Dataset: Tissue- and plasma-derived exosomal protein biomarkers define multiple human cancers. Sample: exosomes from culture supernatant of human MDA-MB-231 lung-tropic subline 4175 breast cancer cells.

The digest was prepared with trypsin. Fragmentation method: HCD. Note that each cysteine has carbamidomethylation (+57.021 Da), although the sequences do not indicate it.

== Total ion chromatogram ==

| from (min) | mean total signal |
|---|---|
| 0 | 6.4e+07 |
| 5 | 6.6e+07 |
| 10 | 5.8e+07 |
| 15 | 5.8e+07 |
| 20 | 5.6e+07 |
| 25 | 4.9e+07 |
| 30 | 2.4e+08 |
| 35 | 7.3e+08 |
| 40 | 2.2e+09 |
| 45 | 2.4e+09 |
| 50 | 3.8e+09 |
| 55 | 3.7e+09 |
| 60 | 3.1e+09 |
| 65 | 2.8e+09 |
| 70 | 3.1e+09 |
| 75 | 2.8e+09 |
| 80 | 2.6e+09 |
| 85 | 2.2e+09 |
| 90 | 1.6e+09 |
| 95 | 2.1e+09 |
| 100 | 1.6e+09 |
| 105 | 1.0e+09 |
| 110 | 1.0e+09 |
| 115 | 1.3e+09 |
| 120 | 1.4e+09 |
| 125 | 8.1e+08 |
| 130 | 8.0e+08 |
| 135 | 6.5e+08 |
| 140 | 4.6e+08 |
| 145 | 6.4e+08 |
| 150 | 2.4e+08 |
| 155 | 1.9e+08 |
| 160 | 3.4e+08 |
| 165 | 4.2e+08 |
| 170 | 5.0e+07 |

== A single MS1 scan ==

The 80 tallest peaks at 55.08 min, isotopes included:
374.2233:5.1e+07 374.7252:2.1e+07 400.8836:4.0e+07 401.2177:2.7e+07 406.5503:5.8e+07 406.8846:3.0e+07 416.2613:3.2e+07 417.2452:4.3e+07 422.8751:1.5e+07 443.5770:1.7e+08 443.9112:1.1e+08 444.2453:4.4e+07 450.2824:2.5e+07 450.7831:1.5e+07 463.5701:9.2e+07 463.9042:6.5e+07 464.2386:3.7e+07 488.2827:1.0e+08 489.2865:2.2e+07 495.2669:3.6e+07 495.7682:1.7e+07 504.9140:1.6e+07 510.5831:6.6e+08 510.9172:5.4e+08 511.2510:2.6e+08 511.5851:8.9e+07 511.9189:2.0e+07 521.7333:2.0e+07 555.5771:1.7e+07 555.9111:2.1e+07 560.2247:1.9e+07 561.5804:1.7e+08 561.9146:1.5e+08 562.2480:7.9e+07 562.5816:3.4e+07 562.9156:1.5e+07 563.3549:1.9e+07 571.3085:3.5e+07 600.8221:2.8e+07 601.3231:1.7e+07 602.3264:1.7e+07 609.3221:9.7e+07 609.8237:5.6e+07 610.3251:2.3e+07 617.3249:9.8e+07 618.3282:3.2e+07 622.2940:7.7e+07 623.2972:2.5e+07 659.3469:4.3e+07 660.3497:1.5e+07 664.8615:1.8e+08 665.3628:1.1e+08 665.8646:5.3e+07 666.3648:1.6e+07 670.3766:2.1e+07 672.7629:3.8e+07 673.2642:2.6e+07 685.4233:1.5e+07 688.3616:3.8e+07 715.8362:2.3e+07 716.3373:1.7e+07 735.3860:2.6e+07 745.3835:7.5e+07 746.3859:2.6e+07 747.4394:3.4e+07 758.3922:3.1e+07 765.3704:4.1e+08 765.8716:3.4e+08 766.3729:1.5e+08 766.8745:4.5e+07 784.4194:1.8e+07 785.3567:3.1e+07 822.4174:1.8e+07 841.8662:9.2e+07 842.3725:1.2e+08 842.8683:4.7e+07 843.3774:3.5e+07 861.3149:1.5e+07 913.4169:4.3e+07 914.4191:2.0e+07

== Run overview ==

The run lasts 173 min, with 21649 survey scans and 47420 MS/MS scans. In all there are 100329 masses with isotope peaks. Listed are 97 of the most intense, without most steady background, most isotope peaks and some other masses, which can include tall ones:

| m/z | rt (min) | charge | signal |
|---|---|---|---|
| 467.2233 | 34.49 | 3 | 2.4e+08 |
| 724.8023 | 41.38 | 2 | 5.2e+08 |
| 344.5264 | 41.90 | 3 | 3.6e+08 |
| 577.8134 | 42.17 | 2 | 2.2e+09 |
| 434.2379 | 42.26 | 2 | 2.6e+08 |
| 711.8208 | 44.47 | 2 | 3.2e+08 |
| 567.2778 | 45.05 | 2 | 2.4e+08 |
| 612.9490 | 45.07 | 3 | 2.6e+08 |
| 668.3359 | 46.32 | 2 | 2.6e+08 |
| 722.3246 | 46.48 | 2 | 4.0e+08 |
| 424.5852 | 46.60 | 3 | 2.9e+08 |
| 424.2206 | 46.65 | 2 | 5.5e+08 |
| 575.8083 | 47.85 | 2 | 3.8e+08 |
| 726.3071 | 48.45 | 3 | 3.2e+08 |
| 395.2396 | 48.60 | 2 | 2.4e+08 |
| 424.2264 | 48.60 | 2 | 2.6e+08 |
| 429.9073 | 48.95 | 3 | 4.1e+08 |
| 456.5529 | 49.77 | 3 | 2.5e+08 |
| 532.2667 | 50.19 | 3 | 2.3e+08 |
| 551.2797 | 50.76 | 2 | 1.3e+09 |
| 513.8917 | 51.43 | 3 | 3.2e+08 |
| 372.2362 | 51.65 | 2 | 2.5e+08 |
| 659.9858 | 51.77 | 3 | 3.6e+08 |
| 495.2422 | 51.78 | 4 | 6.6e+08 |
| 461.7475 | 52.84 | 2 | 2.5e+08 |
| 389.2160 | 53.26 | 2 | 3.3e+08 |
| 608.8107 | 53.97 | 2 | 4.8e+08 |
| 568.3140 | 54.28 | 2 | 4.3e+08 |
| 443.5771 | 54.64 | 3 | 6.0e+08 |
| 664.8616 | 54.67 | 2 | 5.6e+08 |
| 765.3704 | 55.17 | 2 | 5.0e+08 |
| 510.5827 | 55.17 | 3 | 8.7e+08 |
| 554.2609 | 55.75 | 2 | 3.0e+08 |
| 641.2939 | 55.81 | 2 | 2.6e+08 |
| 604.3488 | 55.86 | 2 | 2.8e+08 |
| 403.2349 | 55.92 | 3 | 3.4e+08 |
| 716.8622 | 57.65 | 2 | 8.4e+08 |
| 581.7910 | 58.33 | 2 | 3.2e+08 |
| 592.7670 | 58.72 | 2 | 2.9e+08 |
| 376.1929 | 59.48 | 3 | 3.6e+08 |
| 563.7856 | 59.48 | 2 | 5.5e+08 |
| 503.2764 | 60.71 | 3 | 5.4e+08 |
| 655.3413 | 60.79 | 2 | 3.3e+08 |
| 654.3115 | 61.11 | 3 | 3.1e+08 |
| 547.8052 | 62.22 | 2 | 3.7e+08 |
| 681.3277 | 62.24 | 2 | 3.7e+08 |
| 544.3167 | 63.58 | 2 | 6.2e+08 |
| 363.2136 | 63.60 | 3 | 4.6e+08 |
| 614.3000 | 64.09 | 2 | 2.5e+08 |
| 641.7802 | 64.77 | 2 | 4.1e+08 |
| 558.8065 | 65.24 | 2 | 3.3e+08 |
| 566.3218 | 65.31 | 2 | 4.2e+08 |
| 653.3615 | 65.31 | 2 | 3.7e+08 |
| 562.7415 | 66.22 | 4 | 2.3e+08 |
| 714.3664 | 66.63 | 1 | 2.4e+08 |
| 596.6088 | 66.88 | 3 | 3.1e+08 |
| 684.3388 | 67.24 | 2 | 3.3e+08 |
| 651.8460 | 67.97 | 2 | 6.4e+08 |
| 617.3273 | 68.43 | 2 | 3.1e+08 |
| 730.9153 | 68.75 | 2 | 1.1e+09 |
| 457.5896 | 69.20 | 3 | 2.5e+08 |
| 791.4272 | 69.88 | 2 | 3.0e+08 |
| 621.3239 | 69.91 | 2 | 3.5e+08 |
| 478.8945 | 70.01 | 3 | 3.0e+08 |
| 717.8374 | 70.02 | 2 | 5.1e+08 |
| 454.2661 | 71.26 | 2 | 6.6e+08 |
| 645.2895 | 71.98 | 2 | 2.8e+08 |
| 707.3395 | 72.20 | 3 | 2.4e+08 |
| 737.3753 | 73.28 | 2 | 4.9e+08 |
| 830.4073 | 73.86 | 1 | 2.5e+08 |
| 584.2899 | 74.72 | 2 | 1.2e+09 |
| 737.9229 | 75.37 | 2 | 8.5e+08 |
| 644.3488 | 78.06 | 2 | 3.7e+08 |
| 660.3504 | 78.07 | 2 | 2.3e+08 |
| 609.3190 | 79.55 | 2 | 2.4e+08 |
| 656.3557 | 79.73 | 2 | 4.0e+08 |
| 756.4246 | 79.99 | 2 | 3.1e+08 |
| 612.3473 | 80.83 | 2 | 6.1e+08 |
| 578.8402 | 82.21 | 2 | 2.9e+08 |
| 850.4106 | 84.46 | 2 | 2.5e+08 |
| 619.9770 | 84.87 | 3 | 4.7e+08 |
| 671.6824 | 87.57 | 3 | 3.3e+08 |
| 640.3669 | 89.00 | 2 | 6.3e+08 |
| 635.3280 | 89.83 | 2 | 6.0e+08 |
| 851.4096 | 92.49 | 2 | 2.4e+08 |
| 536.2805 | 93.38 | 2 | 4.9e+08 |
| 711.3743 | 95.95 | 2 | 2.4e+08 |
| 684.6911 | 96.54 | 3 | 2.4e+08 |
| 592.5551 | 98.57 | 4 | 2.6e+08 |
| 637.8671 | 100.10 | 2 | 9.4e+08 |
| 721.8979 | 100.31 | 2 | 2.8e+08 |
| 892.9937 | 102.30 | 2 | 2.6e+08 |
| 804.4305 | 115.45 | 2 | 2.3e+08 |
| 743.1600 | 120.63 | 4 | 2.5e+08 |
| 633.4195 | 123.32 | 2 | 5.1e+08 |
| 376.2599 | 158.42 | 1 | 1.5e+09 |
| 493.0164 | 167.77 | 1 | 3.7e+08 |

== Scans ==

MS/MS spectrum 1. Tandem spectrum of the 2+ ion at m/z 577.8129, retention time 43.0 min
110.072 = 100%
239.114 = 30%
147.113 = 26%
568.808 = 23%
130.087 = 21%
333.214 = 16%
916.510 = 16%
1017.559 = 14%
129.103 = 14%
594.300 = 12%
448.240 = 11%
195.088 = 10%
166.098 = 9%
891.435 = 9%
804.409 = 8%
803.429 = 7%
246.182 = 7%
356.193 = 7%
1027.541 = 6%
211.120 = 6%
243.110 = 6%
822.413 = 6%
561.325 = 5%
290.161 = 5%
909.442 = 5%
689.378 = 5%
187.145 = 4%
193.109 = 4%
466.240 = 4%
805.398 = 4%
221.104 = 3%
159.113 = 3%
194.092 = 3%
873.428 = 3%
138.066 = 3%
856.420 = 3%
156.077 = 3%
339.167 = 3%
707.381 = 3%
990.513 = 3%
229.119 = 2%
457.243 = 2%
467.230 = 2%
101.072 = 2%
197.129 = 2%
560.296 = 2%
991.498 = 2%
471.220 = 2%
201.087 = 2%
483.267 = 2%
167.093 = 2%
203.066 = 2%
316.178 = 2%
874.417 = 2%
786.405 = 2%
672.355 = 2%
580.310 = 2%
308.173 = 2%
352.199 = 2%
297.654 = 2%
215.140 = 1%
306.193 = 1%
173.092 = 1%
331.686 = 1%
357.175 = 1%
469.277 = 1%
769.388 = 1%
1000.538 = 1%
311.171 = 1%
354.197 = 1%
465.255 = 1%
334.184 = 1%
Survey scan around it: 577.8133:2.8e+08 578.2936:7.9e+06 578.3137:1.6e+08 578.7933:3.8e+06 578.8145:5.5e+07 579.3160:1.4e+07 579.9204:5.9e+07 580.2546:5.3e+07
Peak labels: 110.072: Imm-H | 239.114: b2 | 147.113: y1 | 568.808: precursor-H2O^2 | 130.087: y1-NH3 | 333.214: y3 | 916.510: y8 | 1017.559: y9 | 129.103: y1-H2O | 594.300: b5 | 448.240: y4 | 891.435: b8-H2O | 804.409: b7-H2O | 803.429: y7 | 246.182: y2 | 356.193: int(LNQ) | 211.120: a2 | 243.110: int(NQ) | 822.413: b7 | 561.325: y5 | 909.442: b8 | 689.378: y6 | 187.145: int(TL-CO) | 466.240: b4 | 221.104: b2-H2O | 707.381: b6 | 229.119: int(ID) | 457.243: int(TLNQ) | 101.072: Imm-Q | 197.129: int(TL-H2O) | 471.220: int(NQID) | 203.066: int(DS) | 786.405: y7-NH3 | 672.355: y6-NH3 | 352.199: b3 | 297.654: b5^2 | 215.140: int(TL) | 357.175: int(QID) | 469.277: int(LNQI) | 1000.538: y9-NH3 | 354.197: b6^2 | 334.184: b3-H2O
Call: HTLNQIDSVK
Match confidence: 99%

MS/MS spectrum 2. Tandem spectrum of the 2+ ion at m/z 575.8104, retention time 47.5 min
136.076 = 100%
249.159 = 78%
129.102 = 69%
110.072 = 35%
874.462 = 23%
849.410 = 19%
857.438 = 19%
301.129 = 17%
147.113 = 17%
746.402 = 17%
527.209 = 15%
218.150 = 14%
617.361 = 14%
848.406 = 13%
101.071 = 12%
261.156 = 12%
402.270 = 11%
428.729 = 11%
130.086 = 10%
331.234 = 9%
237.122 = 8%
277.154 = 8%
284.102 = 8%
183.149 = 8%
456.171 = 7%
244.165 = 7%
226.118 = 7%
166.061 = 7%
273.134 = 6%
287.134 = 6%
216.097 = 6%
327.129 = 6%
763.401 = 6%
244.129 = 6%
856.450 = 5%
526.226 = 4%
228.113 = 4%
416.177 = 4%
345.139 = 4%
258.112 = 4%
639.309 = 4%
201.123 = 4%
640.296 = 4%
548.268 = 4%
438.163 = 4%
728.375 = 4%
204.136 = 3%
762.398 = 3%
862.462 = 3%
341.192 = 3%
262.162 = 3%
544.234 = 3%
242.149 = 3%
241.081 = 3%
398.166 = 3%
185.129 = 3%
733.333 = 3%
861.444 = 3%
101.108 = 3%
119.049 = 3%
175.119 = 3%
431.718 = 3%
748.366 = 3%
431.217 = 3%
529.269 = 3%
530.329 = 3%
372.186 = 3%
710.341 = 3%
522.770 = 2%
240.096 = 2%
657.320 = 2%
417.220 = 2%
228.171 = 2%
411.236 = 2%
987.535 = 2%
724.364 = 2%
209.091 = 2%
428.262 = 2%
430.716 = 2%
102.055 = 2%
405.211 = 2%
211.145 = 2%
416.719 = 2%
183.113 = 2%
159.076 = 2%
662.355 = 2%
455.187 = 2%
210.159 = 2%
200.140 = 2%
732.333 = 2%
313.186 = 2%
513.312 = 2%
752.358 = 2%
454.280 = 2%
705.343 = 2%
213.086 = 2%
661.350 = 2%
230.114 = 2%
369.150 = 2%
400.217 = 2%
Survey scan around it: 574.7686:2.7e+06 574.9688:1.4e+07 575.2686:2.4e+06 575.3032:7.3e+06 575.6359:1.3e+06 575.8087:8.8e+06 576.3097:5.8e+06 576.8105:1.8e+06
Peak labels: 136.076: Imm-Y | 249.159: a2 | 129.102: y1-H2O | 874.462: y8 | 857.438: y8-NH3 | 147.113: y1 | 746.402: y7 | 218.150: y2 | 617.361: y6 | 101.071: Imm-Q | 402.270: y4 | 428.729: y8-H2O^2 | 130.086: y1-NH3 | 331.234: y3 | 277.154: b2 | 287.134: int(SQA) | 216.097: int(SQ) | 327.129: int(QES-H2O) | 856.450: y8-H2O | 416.177: int(ESQA) | 345.139: int(QES) | 201.123: y2-NH3 | 242.149: int(IQ) | 185.129: int(AL) | 101.108: Imm-K | 530.329: y5 | 102.055: Imm-E | 405.211: b3 | 200.140: y2-H2O | 313.186: int(QAL) | 400.217: int(SQAL)
Call: YIQESQALAK
Match confidence: 99%

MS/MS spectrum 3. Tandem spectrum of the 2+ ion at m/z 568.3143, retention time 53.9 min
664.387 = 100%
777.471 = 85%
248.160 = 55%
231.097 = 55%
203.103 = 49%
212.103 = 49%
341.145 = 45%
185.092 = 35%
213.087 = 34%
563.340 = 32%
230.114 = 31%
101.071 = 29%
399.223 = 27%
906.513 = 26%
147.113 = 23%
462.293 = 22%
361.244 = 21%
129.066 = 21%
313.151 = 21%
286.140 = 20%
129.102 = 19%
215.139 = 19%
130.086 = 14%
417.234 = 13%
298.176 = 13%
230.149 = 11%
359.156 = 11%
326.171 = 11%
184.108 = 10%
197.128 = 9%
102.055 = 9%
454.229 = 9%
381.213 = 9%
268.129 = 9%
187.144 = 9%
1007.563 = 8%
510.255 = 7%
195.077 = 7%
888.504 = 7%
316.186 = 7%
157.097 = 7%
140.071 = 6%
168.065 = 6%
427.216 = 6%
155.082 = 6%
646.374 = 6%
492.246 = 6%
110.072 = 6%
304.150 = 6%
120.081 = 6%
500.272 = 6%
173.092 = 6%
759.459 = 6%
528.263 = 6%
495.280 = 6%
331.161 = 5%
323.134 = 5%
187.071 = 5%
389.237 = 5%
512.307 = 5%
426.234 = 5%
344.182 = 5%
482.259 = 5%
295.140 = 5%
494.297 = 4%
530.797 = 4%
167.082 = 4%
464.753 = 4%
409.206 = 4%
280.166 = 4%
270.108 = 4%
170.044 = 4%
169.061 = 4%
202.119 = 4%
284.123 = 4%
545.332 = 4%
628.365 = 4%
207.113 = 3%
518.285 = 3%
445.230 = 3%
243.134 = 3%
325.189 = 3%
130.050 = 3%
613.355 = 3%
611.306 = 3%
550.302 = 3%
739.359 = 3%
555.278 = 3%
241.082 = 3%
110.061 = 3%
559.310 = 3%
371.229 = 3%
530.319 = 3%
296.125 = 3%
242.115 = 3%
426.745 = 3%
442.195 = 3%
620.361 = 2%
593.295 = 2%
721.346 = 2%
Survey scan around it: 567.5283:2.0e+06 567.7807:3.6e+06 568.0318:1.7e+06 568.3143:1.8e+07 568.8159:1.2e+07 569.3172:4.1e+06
Peak labels: 664.387: y6 | 777.471: y7 | 248.160: y2 | 231.097: int(TE) | 203.103: int(TT) | 212.103: b3-H2O | 341.145: b4-H2O | 185.092: int(TT-H2O) | 213.087: int(TE-H2O) | 563.340: y5 | 230.114: b3 | 101.071: a2 | 906.513: y8 | 147.113: y1 | 462.293: y4 | 361.244: y3 | 129.066: b2 | 286.140: int(TTT-H2O) | 129.102: y1-H2O | 215.139: int(IT) | 130.086: y1-NH3 | 417.234: int(ITTT) | 298.176: int(ITT-H2O) | 230.149: y2-H2O | 359.156: b4 | 326.171: int(TEI-H2O) | 197.128: int(IT-H2O) | 102.055: Imm-E | 454.229: b5-H2O | 187.144: int(IT-CO) | 1007.563: y9 | 888.504: y8-H2O | 316.186: int(ITT) | 155.082: int(AT-H2O) | 646.374: y6-H2O | 304.150: int(TTT) | 173.092: int(AT) | 759.459: y7-H2O | 495.280: y9-H2O^2 | 331.161: a4 | 389.237: y7^2 | 344.182: int(TEI) | 530.797: y10-H2O^2 | 202.119: a3 | 545.332: y5-H2O | 445.230: int(TEIT) | 243.134: int(EI) | 555.278: b6-H2O | 559.310: precursor-H2O^2
Call: GATEITTTITK
Match confidence: 99%

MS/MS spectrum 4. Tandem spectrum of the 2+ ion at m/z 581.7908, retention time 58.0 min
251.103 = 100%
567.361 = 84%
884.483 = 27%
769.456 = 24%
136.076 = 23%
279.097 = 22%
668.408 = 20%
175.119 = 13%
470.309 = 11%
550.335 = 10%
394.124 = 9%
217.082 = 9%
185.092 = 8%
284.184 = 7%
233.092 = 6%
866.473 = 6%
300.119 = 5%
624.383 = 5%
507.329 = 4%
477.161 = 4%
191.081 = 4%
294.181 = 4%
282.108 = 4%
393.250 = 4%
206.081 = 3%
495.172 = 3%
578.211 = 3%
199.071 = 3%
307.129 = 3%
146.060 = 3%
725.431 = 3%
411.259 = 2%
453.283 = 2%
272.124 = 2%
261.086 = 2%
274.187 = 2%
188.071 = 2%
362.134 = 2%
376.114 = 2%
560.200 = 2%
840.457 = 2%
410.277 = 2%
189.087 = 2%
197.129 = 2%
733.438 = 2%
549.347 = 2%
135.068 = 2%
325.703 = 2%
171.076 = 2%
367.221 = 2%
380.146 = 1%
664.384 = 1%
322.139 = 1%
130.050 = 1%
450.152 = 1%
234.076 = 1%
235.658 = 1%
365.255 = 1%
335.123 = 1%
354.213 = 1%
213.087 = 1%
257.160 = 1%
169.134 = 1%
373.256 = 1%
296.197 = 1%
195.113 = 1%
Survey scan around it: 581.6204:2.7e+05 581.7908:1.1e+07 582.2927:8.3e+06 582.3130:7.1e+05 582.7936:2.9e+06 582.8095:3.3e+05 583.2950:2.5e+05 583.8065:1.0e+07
Peak labels: 251.103: a2 | 567.361: y5 | 884.483: y8 | 769.456: y7 | 136.076: Imm-Y | 279.097: b2 | 668.408: y6 | 175.119: y1 | 470.309: y4 | 550.335: y5-NH3 | 394.124: b3 | 217.082: int(DT) | 284.184: y5^2 | 866.473: y8-H2O | 477.161: b4-H2O | 294.181: int(PPV) | 393.250: int(PPVV) | 495.172: b4 | 578.211: b5-H2O | 199.071: int(DT-H2O) | 453.283: y4-NH3 | 261.086: b2-H2O | 274.187: y2 | 362.134: int(YDT-H2O) | 376.114: b3-H2O | 189.087: int(DT-CO) | 197.129: int(PV) | 325.703: y6-H2O^2 | 380.146: int(YDT) | 257.160: y2-NH3 | 169.134: int(PV-CO) | 373.256: y3 | 296.197: int(PVV) | 195.113: int(PP)
Call: DYDTTPPVVR
Match confidence: 99%

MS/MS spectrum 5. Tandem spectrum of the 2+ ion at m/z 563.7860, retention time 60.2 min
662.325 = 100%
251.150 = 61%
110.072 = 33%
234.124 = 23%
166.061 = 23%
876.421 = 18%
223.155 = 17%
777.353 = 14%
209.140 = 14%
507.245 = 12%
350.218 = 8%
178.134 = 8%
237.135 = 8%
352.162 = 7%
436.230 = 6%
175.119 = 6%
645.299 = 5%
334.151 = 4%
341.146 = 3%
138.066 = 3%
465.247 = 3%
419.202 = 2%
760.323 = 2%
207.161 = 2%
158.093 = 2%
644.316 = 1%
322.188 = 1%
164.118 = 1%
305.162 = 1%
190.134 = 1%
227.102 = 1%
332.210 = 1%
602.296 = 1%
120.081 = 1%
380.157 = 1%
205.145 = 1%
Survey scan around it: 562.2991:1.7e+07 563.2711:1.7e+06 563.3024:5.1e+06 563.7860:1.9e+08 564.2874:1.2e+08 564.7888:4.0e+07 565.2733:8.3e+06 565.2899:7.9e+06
Peak labels: 662.325: y5 | 251.150: b2 | 110.072: Imm-H | 876.421: y7 | 223.155: a2 | 777.353: y6 | 209.140: int(HV-CO) | 507.245: y8^2 | 350.218: b3 | 237.135: int(HV) | 352.162: int(HVD) | 436.230: y3 | 175.119: y1 | 645.299: y5-NH3 | 341.146: int(PEN) | 465.247: b4 | 419.202: y3-NH3 | 760.323: y6-NH3 | 158.093: y1-NH3 | 644.316: y5-H2O | 322.188: y2 | 305.162: y2-NH3 | 227.102: int(PE) | 332.210: b3-H2O | 120.081: Imm-F
Call: LHVDPENFR
Match confidence: 99%

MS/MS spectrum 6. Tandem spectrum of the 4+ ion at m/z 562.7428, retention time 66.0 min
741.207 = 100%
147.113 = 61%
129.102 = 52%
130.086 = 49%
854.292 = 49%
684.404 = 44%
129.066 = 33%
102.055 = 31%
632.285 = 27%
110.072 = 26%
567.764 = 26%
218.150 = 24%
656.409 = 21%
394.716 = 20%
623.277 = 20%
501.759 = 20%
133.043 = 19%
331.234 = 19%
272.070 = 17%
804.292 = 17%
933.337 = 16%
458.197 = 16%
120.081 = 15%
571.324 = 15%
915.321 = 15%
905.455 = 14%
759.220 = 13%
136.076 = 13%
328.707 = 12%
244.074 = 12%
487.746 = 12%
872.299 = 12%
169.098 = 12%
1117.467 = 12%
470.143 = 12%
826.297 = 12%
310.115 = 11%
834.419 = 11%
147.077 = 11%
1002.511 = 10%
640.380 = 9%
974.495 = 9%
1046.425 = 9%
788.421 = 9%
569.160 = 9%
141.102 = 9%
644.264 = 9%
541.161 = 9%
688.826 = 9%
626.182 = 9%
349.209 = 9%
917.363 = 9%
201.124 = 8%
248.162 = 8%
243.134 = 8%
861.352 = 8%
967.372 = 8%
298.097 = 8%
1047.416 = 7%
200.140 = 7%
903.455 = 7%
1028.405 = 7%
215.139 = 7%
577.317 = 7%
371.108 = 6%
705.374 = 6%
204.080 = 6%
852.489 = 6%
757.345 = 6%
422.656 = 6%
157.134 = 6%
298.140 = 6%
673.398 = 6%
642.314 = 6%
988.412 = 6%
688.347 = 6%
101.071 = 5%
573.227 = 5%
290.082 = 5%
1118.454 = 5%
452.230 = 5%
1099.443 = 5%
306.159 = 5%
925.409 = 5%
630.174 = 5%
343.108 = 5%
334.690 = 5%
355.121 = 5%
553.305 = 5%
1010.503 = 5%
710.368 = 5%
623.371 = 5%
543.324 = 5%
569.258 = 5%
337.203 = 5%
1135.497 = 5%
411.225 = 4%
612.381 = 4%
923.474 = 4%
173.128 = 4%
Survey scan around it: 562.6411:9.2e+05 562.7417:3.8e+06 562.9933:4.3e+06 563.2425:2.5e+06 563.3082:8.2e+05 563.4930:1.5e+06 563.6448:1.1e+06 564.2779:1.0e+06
Peak labels: 741.207: b6-H2O | 147.113: y1 | 129.102: y1-H2O | 130.086: y1-NH3 | 854.292: b7-H2O | 102.055: a1 | 632.285: y11^2 | 110.072: Imm-H | 567.764: y10^2 | 218.150: y2 | 394.716: y7^2 | 623.277: y11-H2O^2 | 133.043: Imm-C(cam) | 331.234: y3 | 272.070: b2-H2O | 458.197: int(ADDR) | 759.220: b6 | 487.746: y9^2 | 872.299: b7 | 470.143: int(CHGD) | 310.115: int(HGD) | 974.495: y9 | 788.421: y7 | 569.160: b4-H2O | 688.826: y12^2 | 626.182: b5-H2O | 201.124: y2-NH3 | 243.134: int(LE) | 967.372: b8-H2O | 298.097: int(CH) | 200.140: y2-H2O | 903.455: y8 | 215.139: int(LE-CO) | 371.108: b6-H2O^2 | 673.398: y6 | 290.082: b2 | 452.230: y8^2 | 337.203: y6^2
Call: ECCHGDLLECADDRADLAK
Match confidence: 99%
Further peaks fit a co-eluting peptide: ALRETLPAEQDLTTK/3 at m/z 562.64, with 248.162: y2 | 349.209: y3 | 571.324: b5 | 577.317: y5 | 684.404: b6 | 705.374: y6 | 834.419: y7 | 852.489: b8 | 905.455: y8 | 1002.511: y9

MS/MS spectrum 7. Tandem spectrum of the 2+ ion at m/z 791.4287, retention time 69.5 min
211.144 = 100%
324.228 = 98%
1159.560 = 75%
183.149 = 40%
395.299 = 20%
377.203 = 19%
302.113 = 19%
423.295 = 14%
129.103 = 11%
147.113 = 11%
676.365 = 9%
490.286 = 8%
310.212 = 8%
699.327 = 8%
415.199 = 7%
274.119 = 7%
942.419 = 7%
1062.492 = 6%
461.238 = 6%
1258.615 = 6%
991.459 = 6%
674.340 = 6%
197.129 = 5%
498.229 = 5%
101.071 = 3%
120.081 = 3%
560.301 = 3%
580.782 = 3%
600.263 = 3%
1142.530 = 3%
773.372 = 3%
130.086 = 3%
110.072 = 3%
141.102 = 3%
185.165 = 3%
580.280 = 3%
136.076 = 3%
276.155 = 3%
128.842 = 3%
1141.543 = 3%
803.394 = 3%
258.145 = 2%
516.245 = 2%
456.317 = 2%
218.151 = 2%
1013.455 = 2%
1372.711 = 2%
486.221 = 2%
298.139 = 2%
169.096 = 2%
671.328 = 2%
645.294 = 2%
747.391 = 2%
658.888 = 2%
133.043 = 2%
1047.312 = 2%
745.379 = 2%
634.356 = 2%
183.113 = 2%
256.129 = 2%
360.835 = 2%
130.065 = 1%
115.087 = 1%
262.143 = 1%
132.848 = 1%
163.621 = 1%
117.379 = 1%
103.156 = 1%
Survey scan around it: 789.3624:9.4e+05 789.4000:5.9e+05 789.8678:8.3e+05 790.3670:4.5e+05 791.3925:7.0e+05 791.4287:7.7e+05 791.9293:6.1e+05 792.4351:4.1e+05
Peak labels: 211.144: b2 | 324.228: b3 | 1159.560: y11 | 183.149: a2 | 395.299: a4 | 423.295: b4 | 129.103: y1-H2O | 147.113: y1 | 310.212: int(LVP) | 1062.492: y10 | 461.238: y4 | 1258.615: y12 | 991.459: y9 | 674.340: y6 | 197.129: int(VP) | 560.301: y5 | 580.782: y11^2 iso1 | 600.263: int(PASTEN) | 1142.530: y11-NH3 | 130.086: y1-NH3 | 141.102: int(PA-CO) | 580.280: y11^2 | 1141.543: y11-H2O | 803.394: y7 | 218.151: y2 | 486.221: int(PASTE) | 169.096: int(PA) | 256.129: int(PAS)
Call: PLLVPASTENVNEAK
Match confidence: 99%

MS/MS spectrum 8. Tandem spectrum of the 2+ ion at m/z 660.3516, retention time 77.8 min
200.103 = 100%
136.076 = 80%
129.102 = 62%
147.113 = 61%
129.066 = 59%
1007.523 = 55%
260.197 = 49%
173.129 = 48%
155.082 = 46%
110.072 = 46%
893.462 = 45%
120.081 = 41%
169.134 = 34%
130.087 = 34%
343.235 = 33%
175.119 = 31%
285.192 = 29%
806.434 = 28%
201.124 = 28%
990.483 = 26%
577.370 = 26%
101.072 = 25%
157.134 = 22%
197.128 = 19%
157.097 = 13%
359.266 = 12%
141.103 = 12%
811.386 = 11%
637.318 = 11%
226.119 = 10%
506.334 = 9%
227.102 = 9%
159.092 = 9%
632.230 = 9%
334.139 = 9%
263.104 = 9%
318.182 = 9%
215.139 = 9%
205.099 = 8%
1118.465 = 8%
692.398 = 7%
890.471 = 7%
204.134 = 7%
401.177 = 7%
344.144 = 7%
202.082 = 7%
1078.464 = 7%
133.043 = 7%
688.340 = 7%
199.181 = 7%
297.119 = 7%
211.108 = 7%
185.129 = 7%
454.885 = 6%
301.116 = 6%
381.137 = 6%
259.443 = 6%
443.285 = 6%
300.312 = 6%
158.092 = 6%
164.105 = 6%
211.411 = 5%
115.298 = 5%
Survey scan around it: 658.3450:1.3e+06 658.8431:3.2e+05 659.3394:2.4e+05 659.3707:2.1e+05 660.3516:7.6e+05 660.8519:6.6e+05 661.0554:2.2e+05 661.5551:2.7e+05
Peak labels: 200.103: b3 | 129.102: y1-H2O | 147.113: y1 | 129.066: b2 | 1007.523: y9 | 260.197: y2 | 120.081: Imm-F | 130.087: y1-NH3 | 806.434: y7 | 990.483: y9-NH3 | 577.370: y5 | 101.072: a2 | 157.134: int(AL-CO) | 359.266: y3 | 506.334: y4 | 334.139: int(DAF) | 318.182: int(AFV) | 692.398: y6 | 202.082: int(NS) | 185.129: int(AL) | 301.116: int(NDA)
Call: AGALNSNDAFVLK
Match confidence: 99%

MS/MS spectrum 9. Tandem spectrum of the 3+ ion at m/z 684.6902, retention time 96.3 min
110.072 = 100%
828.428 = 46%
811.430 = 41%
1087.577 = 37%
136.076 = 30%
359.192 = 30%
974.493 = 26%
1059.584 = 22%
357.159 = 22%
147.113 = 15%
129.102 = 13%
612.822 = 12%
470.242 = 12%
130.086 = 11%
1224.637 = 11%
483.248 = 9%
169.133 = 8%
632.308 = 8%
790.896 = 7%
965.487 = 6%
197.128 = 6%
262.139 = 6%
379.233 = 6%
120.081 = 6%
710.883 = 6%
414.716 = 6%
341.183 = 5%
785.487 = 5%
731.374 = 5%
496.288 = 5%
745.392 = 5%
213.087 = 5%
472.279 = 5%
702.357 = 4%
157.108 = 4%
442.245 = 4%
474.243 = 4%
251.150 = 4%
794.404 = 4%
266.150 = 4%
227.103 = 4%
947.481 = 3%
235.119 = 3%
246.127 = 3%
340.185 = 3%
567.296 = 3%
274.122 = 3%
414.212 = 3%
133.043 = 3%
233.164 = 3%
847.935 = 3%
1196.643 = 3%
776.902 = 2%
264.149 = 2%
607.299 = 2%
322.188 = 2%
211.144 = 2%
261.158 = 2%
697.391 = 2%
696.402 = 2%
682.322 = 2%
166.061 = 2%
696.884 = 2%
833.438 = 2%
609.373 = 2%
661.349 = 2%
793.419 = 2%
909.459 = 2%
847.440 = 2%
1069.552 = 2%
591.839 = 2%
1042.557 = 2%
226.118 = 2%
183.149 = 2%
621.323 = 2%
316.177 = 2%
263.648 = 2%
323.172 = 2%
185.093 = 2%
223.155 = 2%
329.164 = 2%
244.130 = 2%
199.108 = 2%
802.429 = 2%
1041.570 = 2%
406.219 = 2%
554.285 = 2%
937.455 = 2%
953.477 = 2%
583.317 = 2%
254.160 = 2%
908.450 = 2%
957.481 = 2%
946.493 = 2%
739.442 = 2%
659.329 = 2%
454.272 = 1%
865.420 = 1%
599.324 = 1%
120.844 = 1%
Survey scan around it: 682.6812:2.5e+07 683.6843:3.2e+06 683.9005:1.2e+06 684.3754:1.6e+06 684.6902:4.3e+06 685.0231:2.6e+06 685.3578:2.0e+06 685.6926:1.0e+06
Peak labels: 110.072: Imm-H | 828.428: y7 | 811.430: b7 | 1087.577: b9 | 136.076: Imm-Y | 359.192: y3 | 974.493: b8 | 1059.584: a9 | 357.159: int(PVC) | 147.113: y1 | 129.102: y1-H2O | 612.822: b10^2 | 470.242: int(PVCL) | 130.086: y1-NH3 | 1224.637: b10 | 483.248: y8^2 | 169.133: int(PV-CO) | 632.308: y5 | 790.896: b13^2 | 965.487: y8 | 197.128: int(PV) | 262.139: y2 | 710.883: b12^2 | 414.716: y7^2 | 341.183: y3-H2O | 731.374: y6 | 496.288: b4 | 213.087: int(PD) | 472.279: y4 | 474.243: y8-H2O^2 | 251.150: int(IH) | 794.404: b7-NH3 | 947.481: y8-H2O | 235.119: int(HP) | 246.127: int(CL-CO) | 340.185: int(PIE) | 567.296: int(PVCLP) | 274.122: int(CL) | 414.212: int(YIH) | 133.043: Imm-C(cam) | 847.935: b14^2 iso1 | 1196.643: a10 | 211.144: int(PI) | 696.402: b6 | 682.322: int(PVCLPD) | 609.373: b5 | 661.349: b11^2 | 793.419: b7-H2O | 847.440: b14^2 | 183.149: int(PI-CO) | 621.323: y10^2 | 185.093: int(PD-CO) | 223.155: int(IH-CO) | 244.130: y2-H2O | 406.219: b7^2 | 953.477: b16^2 | 254.160: b2 | 946.493: a8
Call: RPIELSDYIHPVCLPDK
Match confidence: 99%

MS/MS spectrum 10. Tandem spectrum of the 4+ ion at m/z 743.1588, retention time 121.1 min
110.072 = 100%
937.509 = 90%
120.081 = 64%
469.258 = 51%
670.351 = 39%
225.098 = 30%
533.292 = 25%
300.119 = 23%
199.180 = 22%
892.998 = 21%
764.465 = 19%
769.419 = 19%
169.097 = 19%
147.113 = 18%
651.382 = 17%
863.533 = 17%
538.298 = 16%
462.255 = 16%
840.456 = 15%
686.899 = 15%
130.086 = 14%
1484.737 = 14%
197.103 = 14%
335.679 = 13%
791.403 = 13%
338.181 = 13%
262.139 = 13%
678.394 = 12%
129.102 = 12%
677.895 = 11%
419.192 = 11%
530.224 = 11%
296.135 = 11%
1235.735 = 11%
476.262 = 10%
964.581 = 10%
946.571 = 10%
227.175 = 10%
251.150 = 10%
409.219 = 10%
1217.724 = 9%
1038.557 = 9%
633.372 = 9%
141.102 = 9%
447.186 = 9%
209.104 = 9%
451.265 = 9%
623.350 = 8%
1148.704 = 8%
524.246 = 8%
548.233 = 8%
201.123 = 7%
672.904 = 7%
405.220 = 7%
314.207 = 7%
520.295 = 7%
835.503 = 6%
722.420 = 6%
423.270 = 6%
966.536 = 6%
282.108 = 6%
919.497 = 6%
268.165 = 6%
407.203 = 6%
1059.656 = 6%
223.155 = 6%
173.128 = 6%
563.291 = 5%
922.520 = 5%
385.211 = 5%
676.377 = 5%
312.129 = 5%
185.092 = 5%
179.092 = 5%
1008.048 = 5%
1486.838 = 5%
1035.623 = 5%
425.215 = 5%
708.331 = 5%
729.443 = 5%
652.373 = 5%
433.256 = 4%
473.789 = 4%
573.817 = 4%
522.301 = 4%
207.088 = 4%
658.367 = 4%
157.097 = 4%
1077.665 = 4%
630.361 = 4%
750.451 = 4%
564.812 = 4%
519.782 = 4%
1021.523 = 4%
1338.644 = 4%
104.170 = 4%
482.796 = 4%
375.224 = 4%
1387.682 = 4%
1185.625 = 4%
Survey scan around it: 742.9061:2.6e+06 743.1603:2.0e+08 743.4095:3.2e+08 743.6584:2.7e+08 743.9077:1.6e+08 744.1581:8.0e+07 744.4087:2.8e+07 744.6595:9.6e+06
Peak labels: 110.072: Imm-H | 937.509: y9 | 120.081: Imm-F | 469.258: y9^2 | 670.351: y6 | 225.098: int(SH) | 533.292: y5 | 300.119: int(PSD) | 199.180: a2 | 892.998: b17^2 | 764.465: b7 | 769.419: y7 | 169.097: int(PA) | 147.113: y1 | 651.382: b6 | 863.533: b8 | 538.298: b5 | 462.255: y4 | 840.456: y8 | 686.899: b13^2 | 130.086: y1-NH3 | 1484.737: y14 | 197.103: int(SH-CO) | 335.679: y6^2 | 338.181: int(LSH) | 262.139: y2 | 678.394: b13-H2O^2 iso1 | 129.102: y1-H2O | 677.895: b13-H2O^2 | 296.135: int(ASH) | 1235.735: b12 | 476.262: int(PAVHA) | 964.581: b9 | 946.571: b9-H2O | 227.175: b2 | 251.150: int(HL) | 409.219: int(LASH) | 1217.724: b12-H2O | 1038.557: y10 | 633.372: b6-H2O | 141.102: int(PA-CO) | 447.186: int(PSDF) | 209.104: int(HA) | 451.265: b4 | 1148.704: b11 | 548.233: int(PSDFT) | 201.123: int(LS) | 314.207: b3 | 423.270: a4 | 966.536: b18^2 | 282.108: int(PSD-H2O) | 919.497: y9-H2O | 268.165: int(PAV) | 1059.656: b10-H2O | 223.155: int(HL-CO) | 173.128: int(LS-CO) | 563.291: int(PAVHAS) | 385.211: y7^2 | 312.129: int(SHS) | 185.092: int(PS) | 1008.048: b19-H2O^2 | 425.215: int(LSHS) | 433.256: b4-H2O | 473.789: b9-H2O^2 | 207.088: int(SH-H2O) | 157.097: int(PS-CO) | 1077.665: b10 | 519.782: y10^2 | 1021.523: y10-NH3 | 482.796: b9^2 | 375.224: y3 | 1387.682: y13 | 1185.625: y11
Call: LLSHSLLVTLASHLPSDFTPAVHASLDK
Match confidence: 99%

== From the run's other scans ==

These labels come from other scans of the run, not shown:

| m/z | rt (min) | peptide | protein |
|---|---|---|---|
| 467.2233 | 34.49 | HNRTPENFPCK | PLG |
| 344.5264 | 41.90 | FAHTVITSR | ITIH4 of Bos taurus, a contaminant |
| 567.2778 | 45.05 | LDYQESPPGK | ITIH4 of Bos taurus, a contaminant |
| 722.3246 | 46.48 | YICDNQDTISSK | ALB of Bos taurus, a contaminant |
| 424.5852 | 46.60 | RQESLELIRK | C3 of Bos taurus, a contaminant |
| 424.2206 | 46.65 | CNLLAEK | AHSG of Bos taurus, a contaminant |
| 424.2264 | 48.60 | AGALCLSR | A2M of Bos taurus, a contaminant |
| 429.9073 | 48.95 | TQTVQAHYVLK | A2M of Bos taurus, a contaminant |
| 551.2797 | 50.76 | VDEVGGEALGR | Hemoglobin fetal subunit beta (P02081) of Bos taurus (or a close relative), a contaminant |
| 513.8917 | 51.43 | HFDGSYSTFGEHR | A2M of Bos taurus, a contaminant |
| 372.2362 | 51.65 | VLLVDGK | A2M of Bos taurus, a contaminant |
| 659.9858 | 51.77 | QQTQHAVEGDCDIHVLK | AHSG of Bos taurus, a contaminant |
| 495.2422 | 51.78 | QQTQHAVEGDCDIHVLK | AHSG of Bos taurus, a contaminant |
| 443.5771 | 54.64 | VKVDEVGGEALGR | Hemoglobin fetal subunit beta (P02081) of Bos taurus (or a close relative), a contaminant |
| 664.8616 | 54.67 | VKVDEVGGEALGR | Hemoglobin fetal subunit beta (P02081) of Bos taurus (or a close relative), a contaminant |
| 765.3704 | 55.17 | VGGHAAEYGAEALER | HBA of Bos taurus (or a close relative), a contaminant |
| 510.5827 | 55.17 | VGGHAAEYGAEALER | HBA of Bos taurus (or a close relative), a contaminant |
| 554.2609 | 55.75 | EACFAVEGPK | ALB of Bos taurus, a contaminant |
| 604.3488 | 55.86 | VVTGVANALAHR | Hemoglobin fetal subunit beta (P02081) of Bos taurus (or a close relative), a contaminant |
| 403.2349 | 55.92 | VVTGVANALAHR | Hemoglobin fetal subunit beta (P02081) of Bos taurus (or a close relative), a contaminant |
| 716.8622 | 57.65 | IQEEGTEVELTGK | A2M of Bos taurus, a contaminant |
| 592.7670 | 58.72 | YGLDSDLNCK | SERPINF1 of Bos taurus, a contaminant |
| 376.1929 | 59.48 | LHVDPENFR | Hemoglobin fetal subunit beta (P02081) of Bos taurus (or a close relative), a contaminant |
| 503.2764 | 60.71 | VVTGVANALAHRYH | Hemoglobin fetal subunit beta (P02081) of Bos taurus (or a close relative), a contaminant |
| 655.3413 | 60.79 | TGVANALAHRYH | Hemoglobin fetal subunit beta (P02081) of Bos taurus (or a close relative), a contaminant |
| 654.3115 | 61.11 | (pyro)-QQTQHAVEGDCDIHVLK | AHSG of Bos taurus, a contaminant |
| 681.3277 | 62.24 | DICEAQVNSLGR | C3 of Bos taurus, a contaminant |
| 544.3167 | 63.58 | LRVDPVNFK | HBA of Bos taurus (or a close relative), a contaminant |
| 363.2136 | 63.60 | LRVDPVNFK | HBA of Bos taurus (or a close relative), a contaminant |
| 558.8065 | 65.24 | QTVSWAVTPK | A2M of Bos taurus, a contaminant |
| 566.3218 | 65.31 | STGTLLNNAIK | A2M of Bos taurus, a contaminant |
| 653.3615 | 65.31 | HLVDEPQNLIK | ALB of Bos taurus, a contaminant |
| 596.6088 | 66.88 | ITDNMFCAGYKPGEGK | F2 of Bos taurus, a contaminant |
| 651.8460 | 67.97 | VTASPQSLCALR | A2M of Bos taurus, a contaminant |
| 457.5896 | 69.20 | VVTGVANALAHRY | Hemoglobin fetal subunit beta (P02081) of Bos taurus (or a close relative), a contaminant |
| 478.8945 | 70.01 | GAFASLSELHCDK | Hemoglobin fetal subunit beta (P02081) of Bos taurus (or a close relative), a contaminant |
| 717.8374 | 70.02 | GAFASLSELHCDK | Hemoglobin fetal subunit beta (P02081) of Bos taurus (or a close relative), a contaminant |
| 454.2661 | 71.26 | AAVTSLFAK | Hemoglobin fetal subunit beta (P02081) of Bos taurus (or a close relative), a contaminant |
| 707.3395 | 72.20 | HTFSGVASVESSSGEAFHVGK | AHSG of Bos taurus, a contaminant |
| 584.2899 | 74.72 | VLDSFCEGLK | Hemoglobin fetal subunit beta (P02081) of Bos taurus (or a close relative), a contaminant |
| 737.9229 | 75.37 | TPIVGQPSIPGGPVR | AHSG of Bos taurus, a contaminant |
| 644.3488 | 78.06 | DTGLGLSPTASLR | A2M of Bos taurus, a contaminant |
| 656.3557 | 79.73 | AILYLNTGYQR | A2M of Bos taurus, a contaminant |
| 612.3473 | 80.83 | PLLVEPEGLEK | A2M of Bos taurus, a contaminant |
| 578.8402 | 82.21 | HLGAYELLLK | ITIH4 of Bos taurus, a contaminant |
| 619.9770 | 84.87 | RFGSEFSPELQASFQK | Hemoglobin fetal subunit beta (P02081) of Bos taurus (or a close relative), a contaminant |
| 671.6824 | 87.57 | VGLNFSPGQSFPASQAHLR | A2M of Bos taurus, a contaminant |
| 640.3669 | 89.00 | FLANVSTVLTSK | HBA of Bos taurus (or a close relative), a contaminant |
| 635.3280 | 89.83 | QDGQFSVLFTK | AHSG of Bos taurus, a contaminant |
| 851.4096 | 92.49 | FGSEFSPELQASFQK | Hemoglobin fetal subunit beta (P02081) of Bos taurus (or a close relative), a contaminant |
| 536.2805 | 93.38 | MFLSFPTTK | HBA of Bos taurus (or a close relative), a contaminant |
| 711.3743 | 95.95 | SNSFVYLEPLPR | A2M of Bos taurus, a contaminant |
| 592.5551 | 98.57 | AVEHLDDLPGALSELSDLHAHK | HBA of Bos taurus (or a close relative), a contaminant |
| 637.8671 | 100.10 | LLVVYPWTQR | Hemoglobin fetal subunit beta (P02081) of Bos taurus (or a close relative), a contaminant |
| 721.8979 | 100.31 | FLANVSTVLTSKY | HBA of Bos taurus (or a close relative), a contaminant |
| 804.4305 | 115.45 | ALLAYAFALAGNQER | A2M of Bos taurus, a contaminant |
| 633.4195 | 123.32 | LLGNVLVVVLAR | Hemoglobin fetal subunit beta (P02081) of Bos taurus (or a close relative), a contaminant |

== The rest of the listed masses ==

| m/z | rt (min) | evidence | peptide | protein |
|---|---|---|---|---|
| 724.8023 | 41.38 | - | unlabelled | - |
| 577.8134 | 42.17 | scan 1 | HTLNQIDSVK | AHSG of Bos taurus, a contaminant |
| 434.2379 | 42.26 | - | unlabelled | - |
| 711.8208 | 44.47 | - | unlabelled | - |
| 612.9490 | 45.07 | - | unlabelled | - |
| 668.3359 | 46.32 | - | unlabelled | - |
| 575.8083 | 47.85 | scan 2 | YIQESQALAK | AFP |
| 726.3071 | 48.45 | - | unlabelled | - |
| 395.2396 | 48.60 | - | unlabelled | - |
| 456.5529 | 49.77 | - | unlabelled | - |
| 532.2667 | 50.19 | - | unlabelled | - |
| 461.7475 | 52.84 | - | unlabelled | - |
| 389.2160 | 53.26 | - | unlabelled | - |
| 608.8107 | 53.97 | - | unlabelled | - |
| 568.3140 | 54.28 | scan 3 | GATEITTTITK | A2M of Bos taurus, a contaminant |
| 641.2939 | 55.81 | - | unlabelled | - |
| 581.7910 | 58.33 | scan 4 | DYDTTPPVVR | C3 of Bos taurus, a contaminant |
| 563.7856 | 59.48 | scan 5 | LHVDPENFR | Hemoglobin fetal subunit beta (P02081) of Bos taurus (or a close relative), a contaminant |
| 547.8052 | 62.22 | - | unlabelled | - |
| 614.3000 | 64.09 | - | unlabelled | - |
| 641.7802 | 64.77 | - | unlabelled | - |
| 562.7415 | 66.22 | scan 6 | ECCHGDLLECADDRADLAK | ALB of Bos taurus, a contaminant |
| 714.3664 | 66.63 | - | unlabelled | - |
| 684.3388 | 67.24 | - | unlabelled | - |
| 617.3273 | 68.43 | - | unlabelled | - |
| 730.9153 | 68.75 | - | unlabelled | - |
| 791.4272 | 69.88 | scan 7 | PLLVPASTENVNEAK | ITIH4 of Bos taurus, a contaminant |
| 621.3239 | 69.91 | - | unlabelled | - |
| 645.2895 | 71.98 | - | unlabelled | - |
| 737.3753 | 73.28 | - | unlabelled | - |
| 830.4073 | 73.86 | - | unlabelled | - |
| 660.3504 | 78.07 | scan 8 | AGALNSNDAFVLK | GSN of Bos taurus, a contaminant |
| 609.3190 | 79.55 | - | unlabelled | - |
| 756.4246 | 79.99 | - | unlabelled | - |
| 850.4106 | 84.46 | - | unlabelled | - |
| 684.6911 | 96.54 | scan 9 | RPIELSDYIHPVCLPDK | F2 of Bos taurus, a contaminant |
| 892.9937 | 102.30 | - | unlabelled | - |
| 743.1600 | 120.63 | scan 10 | LLSHSLLVTLASHLPSDFTPAVHASLDK | HBA of Bos taurus (or a close relative), a contaminant |
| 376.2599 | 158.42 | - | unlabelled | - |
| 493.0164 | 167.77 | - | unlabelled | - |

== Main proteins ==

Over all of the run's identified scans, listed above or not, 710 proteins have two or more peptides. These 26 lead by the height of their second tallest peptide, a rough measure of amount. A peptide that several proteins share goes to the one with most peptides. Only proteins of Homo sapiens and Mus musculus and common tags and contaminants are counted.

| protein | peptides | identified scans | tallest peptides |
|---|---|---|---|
| Hemoglobin fetal subunit beta (P02081, Bos taurus), a common contaminant | 46 | 178 | 1.3e+09 1.2e+09 9.4e+08 |
| Alpha-2-HS-glycoprotein (AHSG, P12763, Bos taurus), a common contaminant | 33 | 155 | 2.2e+09 8.5e+08 6.6e+08 |
| Alpha-2-macroglobulin (A2M, Q7SIH1, Bos taurus), a common contaminant | 149 | 424 | 8.4e+08 6.4e+08 6.1e+08 |
| Hemoglobin subunit alpha (HBA, P01966, Bos taurus), a common contaminant | 39 | 127 | 8.7e+08 6.3e+08 6.2e+08 |
| Albumin (ALB, P02769, Bos taurus), a common contaminant | 60 | 144 | 4.0e+08 3.7e+08 3.0e+08 |
| Complement C3 (C3, Q2UVX4, Bos taurus), a common contaminant | 155 | 332 | 3.7e+08 3.2e+08 2.9e+08 |
| Inter-alpha-trypsin inhibitor heavy chain H4 (ITIH4, Q3T052, Bos taurus), a common contaminant | 52 | 119 | 3.6e+08 3.0e+08 2.9e+08 |
| Prothrombin (F2, P00735, Bos taurus), a common contaminant | 50 | 112 | 3.1e+08 2.4e+08 2.2e+08 |
| Alpha-1-antiproteinase (SERPINA1, P34955, Bos taurus), a common contaminant | 36 | 75 | 2.2e+08 2.2e+08 2.0e+08 |
| Pigment epithelium-derived factor (SERPINF1, Q95121, Bos taurus), a common contaminant | 31 | 58 | 2.9e+08 2.2e+08 1.9e+08 |
| Alpha-fetoprotein (AFP, P02771) | 5 | 17 | 3.8e+08 1.9e+08 5.6e+07 |
| Gelsolin (GSN, Q3SX14, Bos taurus), a common contaminant | 46 | 81 | 2.3e+08 1.8e+08 1.6e+08 |
| Plasminogen (PLG, P00747) | 10 | 25 | 2.4e+08 1.5e+08 1.1e+08 |
| Actin, cytoplasmic 2 (ACTG1, P63261) (or a close relative) | 26 | 53 | 1.7e+08 1.3e+08 9.9e+07 |
| Lumican (Lum, P51885, Mus musculus) | 5 | 12 | 2.0e+08 1.3e+08 1.3e+08 |
| Inter-alpha-trypsin inhibitor heavy chain H2 (Itih2, Q61703, Mus musculus) | 15 | 34 | 1.8e+08 1.2e+08 9.3e+07 |
| Inter-alpha-trypsin inhibitor heavy chain H3 (Itih3, Q61704, Mus musculus) | 12 | 30 | 1.6e+08 1.2e+08 7.7e+07 |
| Apolipoprotein A-I (APOA1, P15497, Bos taurus), a common contaminant | 28 | 42 | 1.3e+08 1.1e+08 8.5e+07 |
| EGF-like repeat and discoidin I-like domain-containing protein 3 (EDIL3, O43854) | 30 | 43 | 1.1e+08 8.7e+07 8.6e+07 |
| Fibrinogen beta chain (FGB, P02675) | 8 | 10 | 7.4e+07 7.1e+07 6.6e+07 |
| Vitronectin (VTN, P04004) | 5 | 11 | 7.0e+07 6.8e+07 1.9e+07 |
| Inter-alpha-trypsin inhibitor heavy chain H3 (ITIH3, Q06033) | 2 | 3 | 8.1e+07 6.8e+07 |
| Adenosylhomocysteinase (AHCY, P23526) | 15 | 22 | 9.9e+07 6.5e+07 6.2e+07 |
| Alpha-enolase (Eno1, P17182, Mus musculus) | 16 | 28 | 6.2e+07 6.1e+07 4.2e+07 |
| Isoform C of Fibulin-1 (FBLN1, P23142-4) | 4 | 5 | 6.0e+07 5.4e+07 2.7e+07 |
| Lactadherin (MFGE8, Q08431) | 24 | 36 | 6.4e+07 5.3e+07 4.4e+07 |